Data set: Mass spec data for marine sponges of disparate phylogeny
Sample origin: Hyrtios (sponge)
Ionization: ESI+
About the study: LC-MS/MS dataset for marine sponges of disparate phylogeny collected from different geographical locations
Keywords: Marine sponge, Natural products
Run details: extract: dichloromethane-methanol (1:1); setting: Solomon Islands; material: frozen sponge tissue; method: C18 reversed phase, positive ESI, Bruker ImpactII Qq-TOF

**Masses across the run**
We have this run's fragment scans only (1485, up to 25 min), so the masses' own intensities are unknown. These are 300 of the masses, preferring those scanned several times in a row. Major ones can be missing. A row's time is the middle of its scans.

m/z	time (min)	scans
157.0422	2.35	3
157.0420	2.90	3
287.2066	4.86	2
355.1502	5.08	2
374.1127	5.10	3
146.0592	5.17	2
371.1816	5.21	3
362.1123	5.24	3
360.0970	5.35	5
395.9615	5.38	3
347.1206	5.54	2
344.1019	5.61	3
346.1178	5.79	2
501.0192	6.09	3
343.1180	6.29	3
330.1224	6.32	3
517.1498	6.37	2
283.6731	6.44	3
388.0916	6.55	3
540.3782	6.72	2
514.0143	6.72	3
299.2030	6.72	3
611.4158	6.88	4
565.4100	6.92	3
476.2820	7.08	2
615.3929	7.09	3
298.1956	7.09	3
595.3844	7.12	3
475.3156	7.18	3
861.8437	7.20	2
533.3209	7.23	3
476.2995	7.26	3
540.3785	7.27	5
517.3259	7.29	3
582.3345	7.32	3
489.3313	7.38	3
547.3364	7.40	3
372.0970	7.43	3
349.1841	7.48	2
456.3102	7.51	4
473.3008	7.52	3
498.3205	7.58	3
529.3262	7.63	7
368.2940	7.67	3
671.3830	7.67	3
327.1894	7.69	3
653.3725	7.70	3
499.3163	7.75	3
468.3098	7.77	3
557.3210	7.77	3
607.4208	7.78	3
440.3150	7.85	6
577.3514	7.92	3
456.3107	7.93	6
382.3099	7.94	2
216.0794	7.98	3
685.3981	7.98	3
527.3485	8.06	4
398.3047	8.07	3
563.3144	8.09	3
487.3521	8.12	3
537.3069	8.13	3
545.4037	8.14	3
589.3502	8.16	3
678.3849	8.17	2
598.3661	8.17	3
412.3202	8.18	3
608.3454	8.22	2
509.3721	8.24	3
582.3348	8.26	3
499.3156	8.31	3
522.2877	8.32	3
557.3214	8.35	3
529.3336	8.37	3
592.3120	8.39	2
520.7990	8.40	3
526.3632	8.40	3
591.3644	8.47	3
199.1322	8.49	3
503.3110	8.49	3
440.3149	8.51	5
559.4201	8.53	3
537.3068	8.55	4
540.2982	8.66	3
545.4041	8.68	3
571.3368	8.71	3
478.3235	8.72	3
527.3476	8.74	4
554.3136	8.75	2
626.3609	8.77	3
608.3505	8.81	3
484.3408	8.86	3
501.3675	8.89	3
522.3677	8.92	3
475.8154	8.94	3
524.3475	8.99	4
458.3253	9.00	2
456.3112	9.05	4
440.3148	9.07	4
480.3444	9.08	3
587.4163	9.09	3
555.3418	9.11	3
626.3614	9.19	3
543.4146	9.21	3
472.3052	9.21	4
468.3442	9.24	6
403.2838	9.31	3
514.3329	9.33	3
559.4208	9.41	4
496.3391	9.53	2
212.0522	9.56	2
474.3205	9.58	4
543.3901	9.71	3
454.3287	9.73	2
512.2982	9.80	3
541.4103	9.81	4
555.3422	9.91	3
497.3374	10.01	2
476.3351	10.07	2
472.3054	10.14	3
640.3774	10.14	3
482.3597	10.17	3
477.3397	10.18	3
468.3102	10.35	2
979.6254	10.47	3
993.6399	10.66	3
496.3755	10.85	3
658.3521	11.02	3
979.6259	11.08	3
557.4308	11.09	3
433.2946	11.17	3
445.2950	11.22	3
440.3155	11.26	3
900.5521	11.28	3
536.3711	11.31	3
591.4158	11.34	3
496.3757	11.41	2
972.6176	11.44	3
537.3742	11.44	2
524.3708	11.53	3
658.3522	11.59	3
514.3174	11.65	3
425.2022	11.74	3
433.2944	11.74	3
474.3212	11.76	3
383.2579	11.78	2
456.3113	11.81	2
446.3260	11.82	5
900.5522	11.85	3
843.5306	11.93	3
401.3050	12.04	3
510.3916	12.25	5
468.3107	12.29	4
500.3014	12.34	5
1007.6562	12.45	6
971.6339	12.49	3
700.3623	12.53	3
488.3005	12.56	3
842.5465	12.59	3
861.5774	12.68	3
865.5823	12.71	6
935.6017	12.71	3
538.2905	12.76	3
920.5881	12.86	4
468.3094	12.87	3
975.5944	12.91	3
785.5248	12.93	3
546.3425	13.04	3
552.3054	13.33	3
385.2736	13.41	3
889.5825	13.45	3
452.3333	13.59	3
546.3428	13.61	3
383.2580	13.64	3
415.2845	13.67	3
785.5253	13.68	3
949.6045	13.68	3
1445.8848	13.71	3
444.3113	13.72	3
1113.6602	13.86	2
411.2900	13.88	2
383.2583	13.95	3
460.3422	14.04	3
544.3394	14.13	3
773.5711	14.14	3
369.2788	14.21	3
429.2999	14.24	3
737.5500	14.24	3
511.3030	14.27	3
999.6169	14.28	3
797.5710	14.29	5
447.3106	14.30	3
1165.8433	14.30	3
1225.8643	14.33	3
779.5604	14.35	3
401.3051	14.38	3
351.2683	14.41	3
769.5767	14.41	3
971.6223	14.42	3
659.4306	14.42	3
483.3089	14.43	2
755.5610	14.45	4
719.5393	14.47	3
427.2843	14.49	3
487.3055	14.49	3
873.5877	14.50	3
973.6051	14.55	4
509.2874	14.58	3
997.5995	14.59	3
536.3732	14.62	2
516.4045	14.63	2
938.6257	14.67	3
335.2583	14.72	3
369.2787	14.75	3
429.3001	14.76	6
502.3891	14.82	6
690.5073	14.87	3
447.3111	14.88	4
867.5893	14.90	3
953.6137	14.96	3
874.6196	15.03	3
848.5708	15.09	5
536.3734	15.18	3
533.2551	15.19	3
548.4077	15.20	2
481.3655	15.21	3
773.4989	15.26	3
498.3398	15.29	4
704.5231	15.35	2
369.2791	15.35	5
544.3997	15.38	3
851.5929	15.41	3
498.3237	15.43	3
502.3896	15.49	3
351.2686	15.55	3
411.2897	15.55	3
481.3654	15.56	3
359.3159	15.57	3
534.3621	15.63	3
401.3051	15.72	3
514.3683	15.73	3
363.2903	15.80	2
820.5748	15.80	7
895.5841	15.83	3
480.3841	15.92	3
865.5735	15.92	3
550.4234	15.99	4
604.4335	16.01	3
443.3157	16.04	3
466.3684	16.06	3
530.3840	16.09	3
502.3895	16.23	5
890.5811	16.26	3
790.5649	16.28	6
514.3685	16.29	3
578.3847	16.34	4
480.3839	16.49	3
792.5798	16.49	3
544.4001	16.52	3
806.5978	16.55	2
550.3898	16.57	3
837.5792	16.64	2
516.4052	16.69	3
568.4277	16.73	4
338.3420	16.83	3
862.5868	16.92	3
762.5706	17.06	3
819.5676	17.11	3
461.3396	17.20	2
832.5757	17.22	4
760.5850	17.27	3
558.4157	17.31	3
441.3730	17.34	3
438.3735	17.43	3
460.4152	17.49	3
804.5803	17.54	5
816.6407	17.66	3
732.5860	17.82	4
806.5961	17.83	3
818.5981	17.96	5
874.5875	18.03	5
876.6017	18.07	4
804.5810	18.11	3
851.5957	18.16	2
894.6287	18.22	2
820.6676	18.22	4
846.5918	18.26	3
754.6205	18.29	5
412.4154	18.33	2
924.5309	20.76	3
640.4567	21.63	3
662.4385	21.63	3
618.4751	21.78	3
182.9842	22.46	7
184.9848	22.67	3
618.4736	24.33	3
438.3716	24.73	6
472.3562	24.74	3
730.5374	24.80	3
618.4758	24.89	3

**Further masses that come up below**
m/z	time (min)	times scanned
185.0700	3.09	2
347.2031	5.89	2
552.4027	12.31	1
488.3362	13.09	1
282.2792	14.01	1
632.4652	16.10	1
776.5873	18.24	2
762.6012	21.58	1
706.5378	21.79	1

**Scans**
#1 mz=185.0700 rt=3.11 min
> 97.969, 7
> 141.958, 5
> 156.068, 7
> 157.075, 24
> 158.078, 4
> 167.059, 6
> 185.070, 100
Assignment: Tentatively Fuberidazole, c1coc(-c2nc3ccccc3[nH]2)c1 or a related isomer (C11H8N2O, [M+H]+).
Annotated peaks: m/z 185.070 precursor | m/z 167.059 C11H7N2+ loss of H2O | m/z 157.075 C10H9N2+ loss of CO
Ranked candidates for C11H8N2O [M+H]+: 0.48 Fuberidazole, c1coc(-c2nc3ccccc3[nH]2)c1 | 0.14 5H-pyrido[4,3-b]indol-8-ol, Oc1ccc2[nH]c3ccncc3c2c1 | 0.38 not listed

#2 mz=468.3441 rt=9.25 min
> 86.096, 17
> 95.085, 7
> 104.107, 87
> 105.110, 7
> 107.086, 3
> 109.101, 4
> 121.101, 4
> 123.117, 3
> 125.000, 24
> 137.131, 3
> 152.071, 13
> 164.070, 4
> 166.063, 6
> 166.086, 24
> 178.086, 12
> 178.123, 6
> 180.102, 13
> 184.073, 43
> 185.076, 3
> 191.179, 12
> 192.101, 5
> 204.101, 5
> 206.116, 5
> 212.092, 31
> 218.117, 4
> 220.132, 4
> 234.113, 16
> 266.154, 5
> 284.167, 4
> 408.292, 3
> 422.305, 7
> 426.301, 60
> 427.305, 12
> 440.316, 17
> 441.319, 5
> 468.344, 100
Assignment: Likely the lipid LPC O-15:0 (C23H50NO6P, [M+H]+).
Annotated peaks: m/z 468.344 precursor | m/z 440.316 C21H47NO6P+ loss of C2H4 | m/z 426.301 C20H45NO6P+ loss of C3H6 | m/z 422.305 C21H45NO5P+ loss of C2H6O | m/z 220.132 C13H18NO2+ | m/z 206.116 C12H16NO2+ | m/z 192.101 C11H14NO2+ | m/z 184.073 C5H15NO4P+ | m/z 180.102 C10H14NO2+ | m/z 178.123 C11H16NO+ | m/z 178.086 C10H12NO2+ | m/z 166.086 C9H12NO2+ | m/z 166.063 C5H13NO3P+ | m/z 164.070 C9H10NO2+ | m/z 152.071 C8H10NO2+ | m/z 125.000 C2H6O4P+ | m/z 121.101 C9H13+ | m/z 109.101 C8H13+ | m/z 104.107 C5H14NO+ | m/z 95.085 C7H11+ | m/z 86.096 C5H12N+

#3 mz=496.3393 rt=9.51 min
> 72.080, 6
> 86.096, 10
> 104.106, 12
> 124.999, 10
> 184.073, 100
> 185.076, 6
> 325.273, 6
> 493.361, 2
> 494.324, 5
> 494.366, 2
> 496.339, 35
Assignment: Lipid: LPC 16:0 (C24H50NO7P, [M+H]+).
Annotated peaks: m/z 496.339 precursor | m/z 325.273 C20H37O3+ | m/z 184.073 C5H15NO4P+ | m/z 124.999 C2H6O4P+ | m/z 104.106 C5H14NO+ | m/z 86.096 C5H12N+ | m/z 72.080 C4H10N+

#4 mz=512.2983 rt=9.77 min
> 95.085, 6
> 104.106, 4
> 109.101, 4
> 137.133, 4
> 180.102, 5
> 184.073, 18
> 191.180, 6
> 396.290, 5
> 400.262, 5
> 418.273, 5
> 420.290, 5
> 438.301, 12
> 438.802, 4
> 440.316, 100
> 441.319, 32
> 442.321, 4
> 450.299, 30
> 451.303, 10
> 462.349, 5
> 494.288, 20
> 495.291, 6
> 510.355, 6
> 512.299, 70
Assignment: Tentatively Borrelidin, CC1CC(C)CC(C)C(O)C(C#N)=CC=CCC(C2CCCC2C(=O)O)OC(=O)CC(O)C(C)C1 or a related isomer (C28H43NO6, [M+Na]+).
Annotated peaks: m/z 512.299 precursor | m/z 494.288 C28H41NNaO5+ loss of H2O | m/z 450.299 C27H41NNaO3+ loss of CH2O3 | m/z 438.301 C28H40NO3+ | m/z 396.290 C26H38NO2+ | m/z 180.102 C10H14NO2+ | m/z 104.106 C5H14NO+ | m/z 95.085 C7H11+
Ranked candidates for C28H43NO6 [M+Na]+: 0.21 Borrelidin, CC1CC(C)CC(C)C(O)C(C#N)=CC=CCC(C2CCCC2C(=O)O)OC(=O)CC(O)C(C)C1 | 0.79 not listed

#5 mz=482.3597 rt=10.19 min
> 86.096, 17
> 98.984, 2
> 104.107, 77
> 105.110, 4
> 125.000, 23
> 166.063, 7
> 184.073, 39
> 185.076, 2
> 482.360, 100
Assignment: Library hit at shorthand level: LPC O-16:0 | C24H52NO6P | [M+H]+.
Annotated peaks: m/z 482.360 precursor | m/z 184.073 C5H15NO4P+ | m/z 166.063 C5H13NO3P+ | m/z 125.000 C2H6O4P+ | m/z 104.107 C5H14NO+ | m/z 98.984 H4O4P+ | m/z 86.096 C5H12N+

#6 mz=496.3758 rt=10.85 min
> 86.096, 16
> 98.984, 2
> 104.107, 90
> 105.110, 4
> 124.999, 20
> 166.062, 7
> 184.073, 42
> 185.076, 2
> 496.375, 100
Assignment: Likely the lipid LPC O-17:0 (C25H54NO6P, [M+H]+).
Annotated peaks: m/z 496.375 precursor | m/z 184.073 C5H15NO4P+ | m/z 166.062 C5H13NO3P+ | m/z 124.999 C2H6O4P+ | m/z 104.107 C5H14NO+ | m/z 86.096 C5H12N+

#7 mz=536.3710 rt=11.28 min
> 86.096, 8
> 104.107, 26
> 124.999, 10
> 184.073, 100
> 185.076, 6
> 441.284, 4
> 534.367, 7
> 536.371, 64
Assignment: [M+H]+ of LPC 19:1, C27H54NO7P (rule-based lipid annotation).
Annotated peaks: m/z 184.073 C5H15NO4P+ | m/z 124.999 C2H6O4P+ | m/z 104.107 C5H14NO+ | m/z 86.096 C5H12N+

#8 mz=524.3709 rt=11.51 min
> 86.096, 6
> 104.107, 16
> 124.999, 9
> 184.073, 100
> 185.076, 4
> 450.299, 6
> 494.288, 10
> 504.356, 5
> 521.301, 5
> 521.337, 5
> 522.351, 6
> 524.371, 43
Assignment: Fragments are those of a lysophosphatidylcholine. Mass fits LPC 18:0, C26H54NO7P, as [M+H]+. Branching and the place of the chain on the backbone are not determined.
Annotated peaks: m/z 524.371 precursor | m/z 450.299 C22H45NO6P+ loss of C4H10O | m/z 184.073 C5H15NO4P+ | m/z 124.999 C2H6O4P+ | m/z 104.107 C5H14NO+ | m/z 86.096 C5H12N+

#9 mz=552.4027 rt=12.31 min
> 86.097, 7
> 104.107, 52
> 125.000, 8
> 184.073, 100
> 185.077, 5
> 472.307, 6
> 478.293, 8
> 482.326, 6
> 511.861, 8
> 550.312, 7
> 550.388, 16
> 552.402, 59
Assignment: LPC 20:0, C28H58NO7P, [M+H]+; lysophosphatidylcholine by its class-specific fragments.
Annotated peaks: m/z 552.402 precursor | m/z 482.326 C23H49NO7P+ loss of C5H10 | m/z 184.073 C5H15NO4P+ | m/z 125.000 C2H6O4P+ | m/z 104.107 C5H14NO+ | m/z 86.097 C5H12N+

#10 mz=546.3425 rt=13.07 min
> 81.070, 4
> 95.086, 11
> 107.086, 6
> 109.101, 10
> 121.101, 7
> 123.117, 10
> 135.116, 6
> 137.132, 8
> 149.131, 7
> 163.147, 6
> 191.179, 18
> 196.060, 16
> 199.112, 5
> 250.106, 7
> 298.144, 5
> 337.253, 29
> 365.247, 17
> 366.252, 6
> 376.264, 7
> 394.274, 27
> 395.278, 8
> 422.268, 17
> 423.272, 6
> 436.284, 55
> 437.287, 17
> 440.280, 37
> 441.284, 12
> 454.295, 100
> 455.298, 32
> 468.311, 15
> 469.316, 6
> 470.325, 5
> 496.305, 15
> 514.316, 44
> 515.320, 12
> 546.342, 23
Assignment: Tentatively COC1CC2C3(C)CCC4C(C)(C)CCCC4(C)C3CC(OC(C)=O)C2(C)C2=C1C(=O)N(CC(=O)O)C2OC or a related isomer (C31H47NO7, [M+H]+).
Annotated peaks: m/z 546.342 precursor | m/z 514.316 C30H44NO6+ loss of CH4O | m/z 496.305 C30H42NO5+ | m/z 470.325 C29H44NO4+ loss of C2H4O3 | m/z 468.311 C29H42NO4+ loss of C2H6O3 | m/z 454.295 C28H40NO4+ loss of C3H8O3 | m/z 440.280 C27H38NO4+ | m/z 436.284 C28H38NO3+ | m/z 394.274 C26H36NO2+ | m/z 365.247 C25H33O2+ | m/z 337.253 C24H33O+ | m/z 298.144 C18H20NO3+ | m/z 250.106 C13H16NO4+ | m/z 199.112 C14H15O+ | m/z 196.060 C9H10NO4+ | m/z 163.147 C12H19+ | m/z 149.131 C11H17+ | m/z 137.132 C10H17+ | m/z 135.116 C10H15+ | m/z 123.117 C9H15+ | m/z 121.101 C9H13+ | m/z 109.101 C8H13+ | m/z 107.086 C8H11+ | m/z 95.086 C7H11+ | m/z 81.070 C6H9+
Ranked candidates for C31H47NO7 [M+H]+: 0.39 COC1CC2C3(C)CCC4C(C)(C)CCCC4(C)C3CC(OC(C)=O)C2(C)C2=C1C(=O)N(CC(=O)O)C2OC | 0.61 not listed

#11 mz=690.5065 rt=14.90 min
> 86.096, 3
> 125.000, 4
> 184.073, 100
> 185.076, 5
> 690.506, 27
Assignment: PC 29:1, C37H72NO8P, [M+H]+; phosphatidylcholine by its class-specific fragments. Only the total of carbons and double bonds is known.
Annotated peaks: m/z 690.506 precursor | m/z 184.073 C5H15NO4P+

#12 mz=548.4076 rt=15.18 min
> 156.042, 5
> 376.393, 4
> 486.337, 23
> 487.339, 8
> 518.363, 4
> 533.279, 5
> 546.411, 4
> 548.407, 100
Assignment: Likely the lipid LPE O-24:2 (C29H58NO6P, [M+H]+). This scan alone may not settle the call.
Annotated peaks: m/z 548.407 precursor | m/z 518.363 C27H53NO6P+ loss of C2H6 | m/z 486.337 C26H49NO5P+ | m/z 376.393 C26H50N+ | m/z 156.042 C3H11NO4P+

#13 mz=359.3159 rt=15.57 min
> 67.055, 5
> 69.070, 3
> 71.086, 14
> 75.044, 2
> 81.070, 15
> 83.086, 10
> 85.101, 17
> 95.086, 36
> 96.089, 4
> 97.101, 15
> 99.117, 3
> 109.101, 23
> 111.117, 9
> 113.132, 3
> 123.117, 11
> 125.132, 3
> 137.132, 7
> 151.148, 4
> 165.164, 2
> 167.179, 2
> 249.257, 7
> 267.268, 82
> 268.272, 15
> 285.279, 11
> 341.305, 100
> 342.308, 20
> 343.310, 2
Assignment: [M+H]+ of C21H42O4. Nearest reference: MG 18:0; the fit is partial.
Annotated peaks: m/z 341.305 C21H41O3+ loss of H2O | m/z 285.279 C18H37O2+ loss of C3H6O2 | m/z 267.268 C18H35O+ loss of C3H8O3 | m/z 249.257 C18H33+ | m/z 165.164 C12H21+ | m/z 151.148 C11H19+ | m/z 137.132 C10H17+ | m/z 125.132 C9H17+ | m/z 123.117 C9H15+ | m/z 111.117 C8H15+ | m/z 109.101 C8H13+ | m/z 99.117 C7H15+ | m/z 97.101 C7H13+ | m/z 95.086 C7H11+ | m/z 85.101 C6H13+ | m/z 83.086 C6H11+ | m/z 81.070 C6H9+ | m/z 75.044 C3H7O2+ | m/z 71.086 C5H11+ | m/z 69.070 C5H9+ | m/z 67.055 C5H7+

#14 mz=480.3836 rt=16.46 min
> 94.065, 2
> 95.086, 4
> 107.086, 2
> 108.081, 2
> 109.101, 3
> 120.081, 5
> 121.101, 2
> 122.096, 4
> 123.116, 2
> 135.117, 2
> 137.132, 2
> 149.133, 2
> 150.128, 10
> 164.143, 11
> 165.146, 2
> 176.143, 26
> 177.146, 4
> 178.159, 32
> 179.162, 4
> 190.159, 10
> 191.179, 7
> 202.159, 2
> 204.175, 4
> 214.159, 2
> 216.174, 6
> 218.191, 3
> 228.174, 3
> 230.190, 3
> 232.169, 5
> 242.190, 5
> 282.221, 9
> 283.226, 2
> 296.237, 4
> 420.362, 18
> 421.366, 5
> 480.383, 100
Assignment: Tentatively CCC(C)Cn1cc2c(c1)C1(C)C(OC(C)=O)CC3C4(C)CCCC(C)(C)C4CCC3(C)C1C=C2 or a related isomer (C32H49NO2, [M+H]+).
Annotated peaks: m/z 480.383 precursor | m/z 420.362 C30H46N+ loss of C2H4O2 | m/z 296.237 C21H30N+ | m/z 282.221 C20H28N+ | m/z 242.190 C17H24N+ | m/z 232.169 C15H22NO+ | m/z 230.190 C16H24N+ | m/z 228.174 C16H22N+ | m/z 218.191 C15H24N+ | m/z 216.174 C15H22N+ | m/z 214.159 C15H20N+ | m/z 204.175 C14H22N+ | m/z 202.159 C14H20N+ | m/z 190.159 C13H20N+ | m/z 178.159 C12H20N+ | m/z 176.143 C12H18N+ | m/z 164.143 C11H18N+ | m/z 150.128 C10H16N+ | m/z 149.133 C11H17+ | m/z 137.132 C10H17+ | m/z 135.117 C10H15+ | m/z 123.116 C9H15+ | m/z 122.096 C8H12N+ | m/z 121.101 C9H13+ | m/z 120.081 C8H10N+ | m/z 109.101 C8H13+ | m/z 108.081 C7H10N+ | m/z 107.086 C8H11+ | m/z 95.086 C7H11+ | m/z 94.065 C6H8N+
Ranked candidates for C32H49NO2 [M+H]+: 0.18 CCC(C)Cn1cc2c(c1)C1(C)C(OC(C)=O)CC3C4(C)CCCC(C)(C)C4CCC3(C)C1C=C2 | 0.04 CC(=O)OC1CCC2(C)C(CCC3(C)C2CC=C2C4CC(C)(C)CCC4(C#N)CCC23C)C1(C)C | 0.03 C=C(C)C1CCC2(C#N)CCC3(C)C(CCC4C5(C)CCC(OC(C)=O)C(C)(C)C5CCC43C)C12 | 0.75 not listed

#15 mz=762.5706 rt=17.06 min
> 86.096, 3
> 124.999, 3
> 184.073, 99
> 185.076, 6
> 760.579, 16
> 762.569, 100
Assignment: Tentatively the lipid PC 33:1;O (C41H81NO9P, [M]+).
Annotated peaks: m/z 762.569 precursor | m/z 184.073 C5H15NO4P+

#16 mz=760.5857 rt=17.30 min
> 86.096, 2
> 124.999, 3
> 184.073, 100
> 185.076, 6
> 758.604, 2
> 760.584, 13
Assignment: [M+H]+ of PC 34:1, C42H82NO8P (rule-based lipid annotation). Sum composition; the individual chains are not resolved.
Annotated peaks: m/z 760.584 precursor | m/z 184.073 C5H15NO4P+

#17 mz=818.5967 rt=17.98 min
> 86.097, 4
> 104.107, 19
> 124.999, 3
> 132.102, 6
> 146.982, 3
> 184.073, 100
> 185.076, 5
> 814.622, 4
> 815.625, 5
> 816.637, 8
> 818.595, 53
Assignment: Likely the lipid PC 36:2;O2 (C44H84NO10P, [M+H]+).
Annotated peaks: m/z 818.595 precursor | m/z 184.073 C5H15NO4P+ | m/z 132.102 C6H14NO2+ | m/z 104.107 C5H14NO+ | m/z 86.097 C5H12N+

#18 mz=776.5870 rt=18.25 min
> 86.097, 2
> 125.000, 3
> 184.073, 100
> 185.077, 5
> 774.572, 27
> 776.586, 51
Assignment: Likely the lipid PC 34:1;O (C42H82NO9P, [M+H]+).
Annotated peaks: m/z 776.586 precursor | m/z 184.073 C5H15NO4P+

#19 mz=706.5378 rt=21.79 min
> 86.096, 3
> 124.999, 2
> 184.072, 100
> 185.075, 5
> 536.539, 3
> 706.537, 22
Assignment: PC 30:0, C38H76NO8P, [M+H]+; phosphatidylcholine by its class-specific fragments. Only the total of carbons and double bonds is known.
Annotated peaks: m/z 706.537 precursor | m/z 184.072 C5H15NO4P+

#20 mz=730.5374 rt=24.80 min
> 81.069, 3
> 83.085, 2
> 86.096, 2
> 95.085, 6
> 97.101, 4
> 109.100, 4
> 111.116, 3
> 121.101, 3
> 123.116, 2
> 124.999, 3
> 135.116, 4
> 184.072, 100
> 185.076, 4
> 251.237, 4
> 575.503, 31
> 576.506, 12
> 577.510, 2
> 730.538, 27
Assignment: phosphatidylcholine; PC 32:2; C40H76NO8P; [M+H]+. Sum composition; the individual chains are not resolved.
Annotated peaks: m/z 730.538 precursor | m/z 575.503 C37H67O4+ | m/z 251.237 C17H31O+ | m/z 184.072 C5H15NO4P+ | m/z 95.085 C7H11+

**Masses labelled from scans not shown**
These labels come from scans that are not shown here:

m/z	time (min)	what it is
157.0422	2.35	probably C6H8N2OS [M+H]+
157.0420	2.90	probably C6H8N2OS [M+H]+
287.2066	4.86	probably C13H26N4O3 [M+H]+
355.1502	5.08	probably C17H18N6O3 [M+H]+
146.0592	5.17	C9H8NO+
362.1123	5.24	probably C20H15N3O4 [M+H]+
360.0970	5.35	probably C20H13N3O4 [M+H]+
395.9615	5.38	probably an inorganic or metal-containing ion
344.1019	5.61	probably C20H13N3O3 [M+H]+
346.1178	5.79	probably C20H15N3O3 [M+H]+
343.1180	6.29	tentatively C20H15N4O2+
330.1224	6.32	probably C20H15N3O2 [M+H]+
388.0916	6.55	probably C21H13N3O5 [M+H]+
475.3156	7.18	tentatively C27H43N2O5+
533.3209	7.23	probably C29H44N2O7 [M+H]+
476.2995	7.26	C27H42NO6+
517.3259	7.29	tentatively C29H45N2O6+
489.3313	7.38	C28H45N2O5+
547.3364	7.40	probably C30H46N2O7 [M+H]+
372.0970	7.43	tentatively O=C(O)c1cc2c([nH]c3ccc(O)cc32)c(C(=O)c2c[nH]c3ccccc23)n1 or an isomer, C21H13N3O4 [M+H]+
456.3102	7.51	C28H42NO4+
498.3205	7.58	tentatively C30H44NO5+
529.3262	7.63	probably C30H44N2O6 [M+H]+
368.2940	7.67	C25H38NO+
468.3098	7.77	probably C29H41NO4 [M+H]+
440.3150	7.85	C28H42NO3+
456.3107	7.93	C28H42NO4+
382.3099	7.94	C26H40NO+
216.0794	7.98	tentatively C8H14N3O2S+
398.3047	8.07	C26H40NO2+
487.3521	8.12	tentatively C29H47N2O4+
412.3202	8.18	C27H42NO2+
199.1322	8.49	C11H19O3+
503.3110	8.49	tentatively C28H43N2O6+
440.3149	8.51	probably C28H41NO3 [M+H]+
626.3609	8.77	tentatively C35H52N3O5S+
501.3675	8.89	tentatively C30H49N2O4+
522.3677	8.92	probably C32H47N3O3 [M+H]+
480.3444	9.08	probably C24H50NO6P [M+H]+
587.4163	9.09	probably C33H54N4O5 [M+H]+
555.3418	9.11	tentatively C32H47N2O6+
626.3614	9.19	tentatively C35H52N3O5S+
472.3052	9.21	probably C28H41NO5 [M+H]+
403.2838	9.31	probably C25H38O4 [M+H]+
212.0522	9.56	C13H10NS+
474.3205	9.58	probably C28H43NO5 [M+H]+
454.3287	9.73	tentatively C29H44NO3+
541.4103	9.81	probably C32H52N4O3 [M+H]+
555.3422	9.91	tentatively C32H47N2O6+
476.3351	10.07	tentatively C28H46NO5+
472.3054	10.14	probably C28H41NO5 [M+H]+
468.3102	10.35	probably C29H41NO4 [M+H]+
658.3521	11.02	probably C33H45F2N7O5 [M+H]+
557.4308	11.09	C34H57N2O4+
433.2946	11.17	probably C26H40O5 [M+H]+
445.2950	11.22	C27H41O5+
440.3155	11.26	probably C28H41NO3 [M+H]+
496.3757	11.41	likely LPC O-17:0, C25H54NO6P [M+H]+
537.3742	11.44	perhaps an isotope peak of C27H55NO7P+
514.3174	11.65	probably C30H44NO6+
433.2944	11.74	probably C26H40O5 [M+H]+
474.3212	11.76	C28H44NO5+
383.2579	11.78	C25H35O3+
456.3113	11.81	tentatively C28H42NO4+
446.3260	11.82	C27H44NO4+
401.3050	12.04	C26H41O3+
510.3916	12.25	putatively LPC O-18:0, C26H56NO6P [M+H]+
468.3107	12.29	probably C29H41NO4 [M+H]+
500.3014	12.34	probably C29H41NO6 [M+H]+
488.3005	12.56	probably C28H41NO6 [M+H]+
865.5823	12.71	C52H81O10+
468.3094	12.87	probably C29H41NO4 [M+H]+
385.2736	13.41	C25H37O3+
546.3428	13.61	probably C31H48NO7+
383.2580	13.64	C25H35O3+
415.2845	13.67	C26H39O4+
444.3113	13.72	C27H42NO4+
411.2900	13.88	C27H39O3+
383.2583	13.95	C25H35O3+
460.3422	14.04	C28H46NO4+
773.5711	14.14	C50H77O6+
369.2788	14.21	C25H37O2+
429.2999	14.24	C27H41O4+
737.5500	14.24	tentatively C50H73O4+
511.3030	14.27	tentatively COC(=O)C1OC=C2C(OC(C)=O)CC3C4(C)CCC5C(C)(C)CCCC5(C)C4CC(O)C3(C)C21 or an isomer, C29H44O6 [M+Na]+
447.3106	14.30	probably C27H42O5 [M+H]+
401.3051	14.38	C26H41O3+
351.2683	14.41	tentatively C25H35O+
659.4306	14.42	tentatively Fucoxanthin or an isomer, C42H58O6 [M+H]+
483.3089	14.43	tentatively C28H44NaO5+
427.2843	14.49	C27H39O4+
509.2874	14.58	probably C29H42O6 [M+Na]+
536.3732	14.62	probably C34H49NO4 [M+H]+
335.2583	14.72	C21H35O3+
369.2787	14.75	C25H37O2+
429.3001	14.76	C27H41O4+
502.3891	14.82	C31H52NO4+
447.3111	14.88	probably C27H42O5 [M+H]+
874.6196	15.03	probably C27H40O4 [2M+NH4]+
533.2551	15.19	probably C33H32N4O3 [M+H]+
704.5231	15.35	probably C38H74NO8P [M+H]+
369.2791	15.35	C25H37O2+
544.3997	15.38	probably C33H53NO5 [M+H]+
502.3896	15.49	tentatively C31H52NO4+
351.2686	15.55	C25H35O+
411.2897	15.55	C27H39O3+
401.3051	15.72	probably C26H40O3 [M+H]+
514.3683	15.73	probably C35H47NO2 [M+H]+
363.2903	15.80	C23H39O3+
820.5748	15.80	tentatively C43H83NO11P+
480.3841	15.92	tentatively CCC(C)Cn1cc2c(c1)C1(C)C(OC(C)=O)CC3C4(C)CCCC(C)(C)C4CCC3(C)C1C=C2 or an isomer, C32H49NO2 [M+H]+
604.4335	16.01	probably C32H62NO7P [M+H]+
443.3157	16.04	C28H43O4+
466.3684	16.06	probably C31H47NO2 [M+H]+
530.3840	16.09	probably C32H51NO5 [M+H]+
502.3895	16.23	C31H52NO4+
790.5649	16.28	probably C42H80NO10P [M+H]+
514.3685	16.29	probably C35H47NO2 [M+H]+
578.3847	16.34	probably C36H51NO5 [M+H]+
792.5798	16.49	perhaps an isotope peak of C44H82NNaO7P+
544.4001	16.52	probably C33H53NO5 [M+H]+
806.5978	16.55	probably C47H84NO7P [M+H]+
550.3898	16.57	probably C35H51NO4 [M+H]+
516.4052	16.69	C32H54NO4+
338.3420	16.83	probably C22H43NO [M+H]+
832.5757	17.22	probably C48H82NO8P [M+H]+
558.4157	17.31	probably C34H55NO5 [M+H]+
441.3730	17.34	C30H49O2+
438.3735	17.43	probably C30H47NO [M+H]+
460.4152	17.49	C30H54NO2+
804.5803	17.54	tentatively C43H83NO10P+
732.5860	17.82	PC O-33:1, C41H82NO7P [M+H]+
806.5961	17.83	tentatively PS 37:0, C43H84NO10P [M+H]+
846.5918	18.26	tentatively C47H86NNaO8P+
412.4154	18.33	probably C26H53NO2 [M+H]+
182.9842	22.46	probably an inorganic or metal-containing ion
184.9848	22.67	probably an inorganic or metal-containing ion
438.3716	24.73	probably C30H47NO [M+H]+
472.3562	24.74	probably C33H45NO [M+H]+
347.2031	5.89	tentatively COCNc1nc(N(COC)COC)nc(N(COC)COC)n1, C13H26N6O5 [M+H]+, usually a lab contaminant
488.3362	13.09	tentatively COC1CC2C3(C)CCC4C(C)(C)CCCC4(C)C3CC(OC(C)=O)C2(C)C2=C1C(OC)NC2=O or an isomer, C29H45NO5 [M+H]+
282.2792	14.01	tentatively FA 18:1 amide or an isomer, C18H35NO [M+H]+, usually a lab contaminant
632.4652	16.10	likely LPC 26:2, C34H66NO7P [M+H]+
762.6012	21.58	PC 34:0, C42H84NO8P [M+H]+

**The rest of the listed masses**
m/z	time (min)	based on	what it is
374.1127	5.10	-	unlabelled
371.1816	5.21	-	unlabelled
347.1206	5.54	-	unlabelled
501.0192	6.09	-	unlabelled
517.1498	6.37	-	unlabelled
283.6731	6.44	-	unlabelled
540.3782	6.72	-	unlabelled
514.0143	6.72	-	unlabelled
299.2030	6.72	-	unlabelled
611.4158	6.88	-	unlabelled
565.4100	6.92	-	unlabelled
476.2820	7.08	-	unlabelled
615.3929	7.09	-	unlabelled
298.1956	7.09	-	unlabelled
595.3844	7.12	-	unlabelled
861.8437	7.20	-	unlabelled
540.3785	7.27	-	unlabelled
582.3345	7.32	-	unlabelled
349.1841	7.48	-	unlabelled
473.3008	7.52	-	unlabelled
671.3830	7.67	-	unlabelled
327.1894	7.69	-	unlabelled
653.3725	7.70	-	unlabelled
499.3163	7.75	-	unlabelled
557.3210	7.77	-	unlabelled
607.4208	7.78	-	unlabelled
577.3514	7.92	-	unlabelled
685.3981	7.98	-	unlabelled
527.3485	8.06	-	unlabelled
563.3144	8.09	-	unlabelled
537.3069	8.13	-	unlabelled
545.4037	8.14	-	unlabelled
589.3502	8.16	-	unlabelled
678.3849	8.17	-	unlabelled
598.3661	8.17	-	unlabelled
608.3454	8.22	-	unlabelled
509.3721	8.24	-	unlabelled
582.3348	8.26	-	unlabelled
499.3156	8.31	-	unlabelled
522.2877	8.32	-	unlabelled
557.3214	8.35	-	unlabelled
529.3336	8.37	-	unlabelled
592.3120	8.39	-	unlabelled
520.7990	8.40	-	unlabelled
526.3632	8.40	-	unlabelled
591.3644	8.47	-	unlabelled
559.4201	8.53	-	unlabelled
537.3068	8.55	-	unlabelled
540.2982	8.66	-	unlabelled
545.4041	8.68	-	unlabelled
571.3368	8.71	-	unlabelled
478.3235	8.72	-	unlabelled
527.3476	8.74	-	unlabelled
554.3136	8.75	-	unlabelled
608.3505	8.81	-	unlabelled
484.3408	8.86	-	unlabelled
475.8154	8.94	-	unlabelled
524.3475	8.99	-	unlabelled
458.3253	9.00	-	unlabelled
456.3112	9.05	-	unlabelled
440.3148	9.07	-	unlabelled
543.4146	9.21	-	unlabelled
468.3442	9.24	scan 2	likely LPC O-15:0, C23H50NO6P [M+H]+
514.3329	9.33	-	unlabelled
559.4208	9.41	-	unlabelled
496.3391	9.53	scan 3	LPC 16:0, C24H50NO7P [M+H]+
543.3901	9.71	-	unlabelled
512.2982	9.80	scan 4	tentatively Borrelidin or an isomer, C28H43NO6 [M+Na]+
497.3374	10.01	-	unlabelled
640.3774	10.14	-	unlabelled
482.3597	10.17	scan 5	putatively LPC O-16:0, C24H52NO6P [M+H]+
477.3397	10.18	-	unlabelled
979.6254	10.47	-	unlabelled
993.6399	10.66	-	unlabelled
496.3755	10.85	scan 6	likely LPC O-17:0, C25H54NO6P [M+H]+
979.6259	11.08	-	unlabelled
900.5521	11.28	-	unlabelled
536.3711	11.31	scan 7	LPC 19:1, C27H54NO7P [M+H]+
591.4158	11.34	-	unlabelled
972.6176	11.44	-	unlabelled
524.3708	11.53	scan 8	LPC 18:0, C26H54NO7P [M+H]+
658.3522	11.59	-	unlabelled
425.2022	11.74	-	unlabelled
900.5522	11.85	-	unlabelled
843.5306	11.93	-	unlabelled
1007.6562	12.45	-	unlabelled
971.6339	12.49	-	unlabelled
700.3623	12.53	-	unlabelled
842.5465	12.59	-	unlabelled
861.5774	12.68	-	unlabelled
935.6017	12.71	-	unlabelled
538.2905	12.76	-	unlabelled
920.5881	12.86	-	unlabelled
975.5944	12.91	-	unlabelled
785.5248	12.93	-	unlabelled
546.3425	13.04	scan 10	tentatively COC1CC2C3(C)CCC4C(C)(C)CCCC4(C)C3CC(OC(C)=O)C2(C)C2=C1C(=O)N(CC(=O)O)C2OC or an isomer, C31H47NO7 [M+H]+
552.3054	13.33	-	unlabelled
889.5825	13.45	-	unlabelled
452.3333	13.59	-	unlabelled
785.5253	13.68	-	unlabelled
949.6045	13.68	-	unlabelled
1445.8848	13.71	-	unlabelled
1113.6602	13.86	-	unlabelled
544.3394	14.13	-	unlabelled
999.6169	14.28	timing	probably [2M+Na]+ of the molecule that gives 511.3030 (C29H44O6)
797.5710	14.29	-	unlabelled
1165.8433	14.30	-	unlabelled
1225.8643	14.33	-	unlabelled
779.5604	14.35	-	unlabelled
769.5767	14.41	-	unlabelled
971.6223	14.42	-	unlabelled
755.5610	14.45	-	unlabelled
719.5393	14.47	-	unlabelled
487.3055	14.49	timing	probably [M+H]+ of the molecule that gives 509.2874 (C29H42O6)
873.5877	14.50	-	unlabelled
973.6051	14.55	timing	probably [2M+H]+ of the molecule that gives 509.2874 (C29H42O6)
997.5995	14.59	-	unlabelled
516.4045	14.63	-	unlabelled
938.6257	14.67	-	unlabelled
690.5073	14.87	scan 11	PC 29:1, C37H72NO8P [M+H]+
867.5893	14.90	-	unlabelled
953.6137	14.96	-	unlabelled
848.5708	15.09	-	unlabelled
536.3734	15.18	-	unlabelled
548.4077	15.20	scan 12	likely LPE O-24:2, C29H58NO6P [M+H]+
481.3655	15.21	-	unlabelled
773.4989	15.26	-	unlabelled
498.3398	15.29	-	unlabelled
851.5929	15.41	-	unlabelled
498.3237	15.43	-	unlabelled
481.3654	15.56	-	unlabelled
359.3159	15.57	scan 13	tentatively MG 18:0 or an isomer, C21H42O4 [M+H]+
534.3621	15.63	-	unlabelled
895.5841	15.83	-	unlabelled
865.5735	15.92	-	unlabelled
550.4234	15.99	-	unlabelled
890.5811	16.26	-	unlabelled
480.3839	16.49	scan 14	tentatively CCC(C)Cn1cc2c(c1)C1(C)C(OC(C)=O)CC3C4(C)CCCC(C)(C)C4CCC3(C)C1C=C2 or an isomer, C32H49NO2 [M+H]+
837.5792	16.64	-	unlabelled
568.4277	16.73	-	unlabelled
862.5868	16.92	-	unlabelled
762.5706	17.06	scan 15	tentatively PC 33:1;O, C41H81NO9P [M]+
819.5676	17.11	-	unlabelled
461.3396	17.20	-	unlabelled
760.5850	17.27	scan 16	PC 34:1, C42H82NO8P [M+H]+
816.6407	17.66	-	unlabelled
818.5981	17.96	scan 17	likely PC 36:2;O2, C44H84NO10P [M+H]+
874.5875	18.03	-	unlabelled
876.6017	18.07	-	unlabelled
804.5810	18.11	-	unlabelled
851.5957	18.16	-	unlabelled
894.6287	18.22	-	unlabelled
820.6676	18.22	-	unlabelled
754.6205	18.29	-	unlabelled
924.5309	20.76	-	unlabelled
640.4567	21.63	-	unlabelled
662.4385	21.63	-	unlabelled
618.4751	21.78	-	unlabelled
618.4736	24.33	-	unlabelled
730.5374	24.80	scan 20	PC 32:2, C40H76NO8P [M+H]+
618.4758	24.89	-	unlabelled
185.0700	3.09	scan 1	tentatively Fuberidazole or an isomer, C11H8N2O [M+H]+
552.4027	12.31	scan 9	LPC 20:0, C28H58NO7P [M+H]+
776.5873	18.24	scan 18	likely PC 34:1;O, C42H82NO9P [M+H]+
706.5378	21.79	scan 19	PC 30:0, C38H76NO8P [M+H]+

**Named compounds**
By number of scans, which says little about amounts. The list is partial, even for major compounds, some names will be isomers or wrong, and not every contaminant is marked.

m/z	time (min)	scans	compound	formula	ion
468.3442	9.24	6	likely LPC O-15:0	C23H50NO6P	[M+H]+
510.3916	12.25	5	putatively LPC O-18:0	C26H56NO6P	[M+H]+
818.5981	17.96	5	likely PC 36:2;O2	C44H84NO10P	[M+H]+
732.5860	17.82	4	PC O-33:1	C41H82NO7P	[M+H]+
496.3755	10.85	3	likely LPC O-17:0	C25H54NO6P	[M+H]+
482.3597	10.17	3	putatively LPC O-16:0	C24H52NO6P	[M+H]+
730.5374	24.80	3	PC 32:2	C40H76NO8P	[M+H]+
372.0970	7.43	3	tentatively O=C(O)c1cc2c([nH]c3ccc(O)cc32)c(C(=O)c2c[nH]c3ccccc23)n1 or an isomer	C21H13N3O4	[M+H]+
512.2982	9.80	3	tentatively Borrelidin or an isomer	C28H43NO6	[M+Na]+
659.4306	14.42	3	tentatively Fucoxanthin or an isomer	C42H58O6	[M+H]+
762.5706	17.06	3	tentatively PC 33:1;O	C41H81NO9P	[M]+
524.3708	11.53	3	LPC 18:0	C26H54NO7P	[M+H]+
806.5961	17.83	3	tentatively PS 37:0	C43H84NO10P	[M+H]+
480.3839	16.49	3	tentatively CCC(C)Cn1cc2c(c1)C1(C)C(OC(C)=O)CC3C4(C)CCCC(C)(C)C4CCC3(C)C1C=C2 or an isomer	C32H49NO2	[M+H]+
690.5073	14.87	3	PC 29:1	C37H72NO8P	[M+H]+
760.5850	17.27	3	PC 34:1	C42H82NO8P	[M+H]+
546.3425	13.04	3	tentatively COC1CC2C3(C)CCC4C(C)(C)CCCC4(C)C3CC(OC(C)=O)C2(C)C2=C1C(=O)N(CC(=O)O)C2OC or an isomer	C31H47NO7	[M+H]+
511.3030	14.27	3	tentatively COC(=O)C1OC=C2C(OC(C)=O)CC3C4(C)CCC5C(C)(C)CCCC5(C)C4CC(O)C3(C)C21 or an isomer	C29H44O6	[M+Na]+
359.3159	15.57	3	tentatively MG 18:0 or an isomer	C21H42O4	[M+H]+
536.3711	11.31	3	LPC 19:1	C27H54NO7P	[M+H]+
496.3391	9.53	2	LPC 16:0	C24H50NO7P	[M+H]+
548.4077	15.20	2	likely LPE O-24:2	C29H58NO6P	[M+H]+
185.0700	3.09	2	tentatively Fuberidazole or an isomer	C11H8N2O	[M+H]+
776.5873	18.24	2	likely PC 34:1;O	C42H82NO9P	[M+H]+
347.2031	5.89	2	tentatively COCNc1nc(N(COC)COC)nc(N(COC)COC)n1, usually a lab contaminant	C13H26N6O5	[M+H]+
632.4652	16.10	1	likely LPC 26:2	C34H66NO7P	[M+H]+
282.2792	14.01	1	tentatively FA 18:1 amide or an isomer, usually a lab contaminant	C18H35NO	[M+H]+
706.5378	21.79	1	PC 30:0	C38H76NO8P	[M+H]+
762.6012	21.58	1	PC 34:0	C42H84NO8P	[M+H]+
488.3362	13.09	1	tentatively COC1CC2C3(C)CCC4C(C)(C)CCCC4(C)C3CC(OC(C)=O)C2(C)C2=C1C(OC)NC2=O or an isomer	C29H45NO5	[M+H]+
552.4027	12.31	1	LPC 20:0	C28H58NO7P	[M+H]+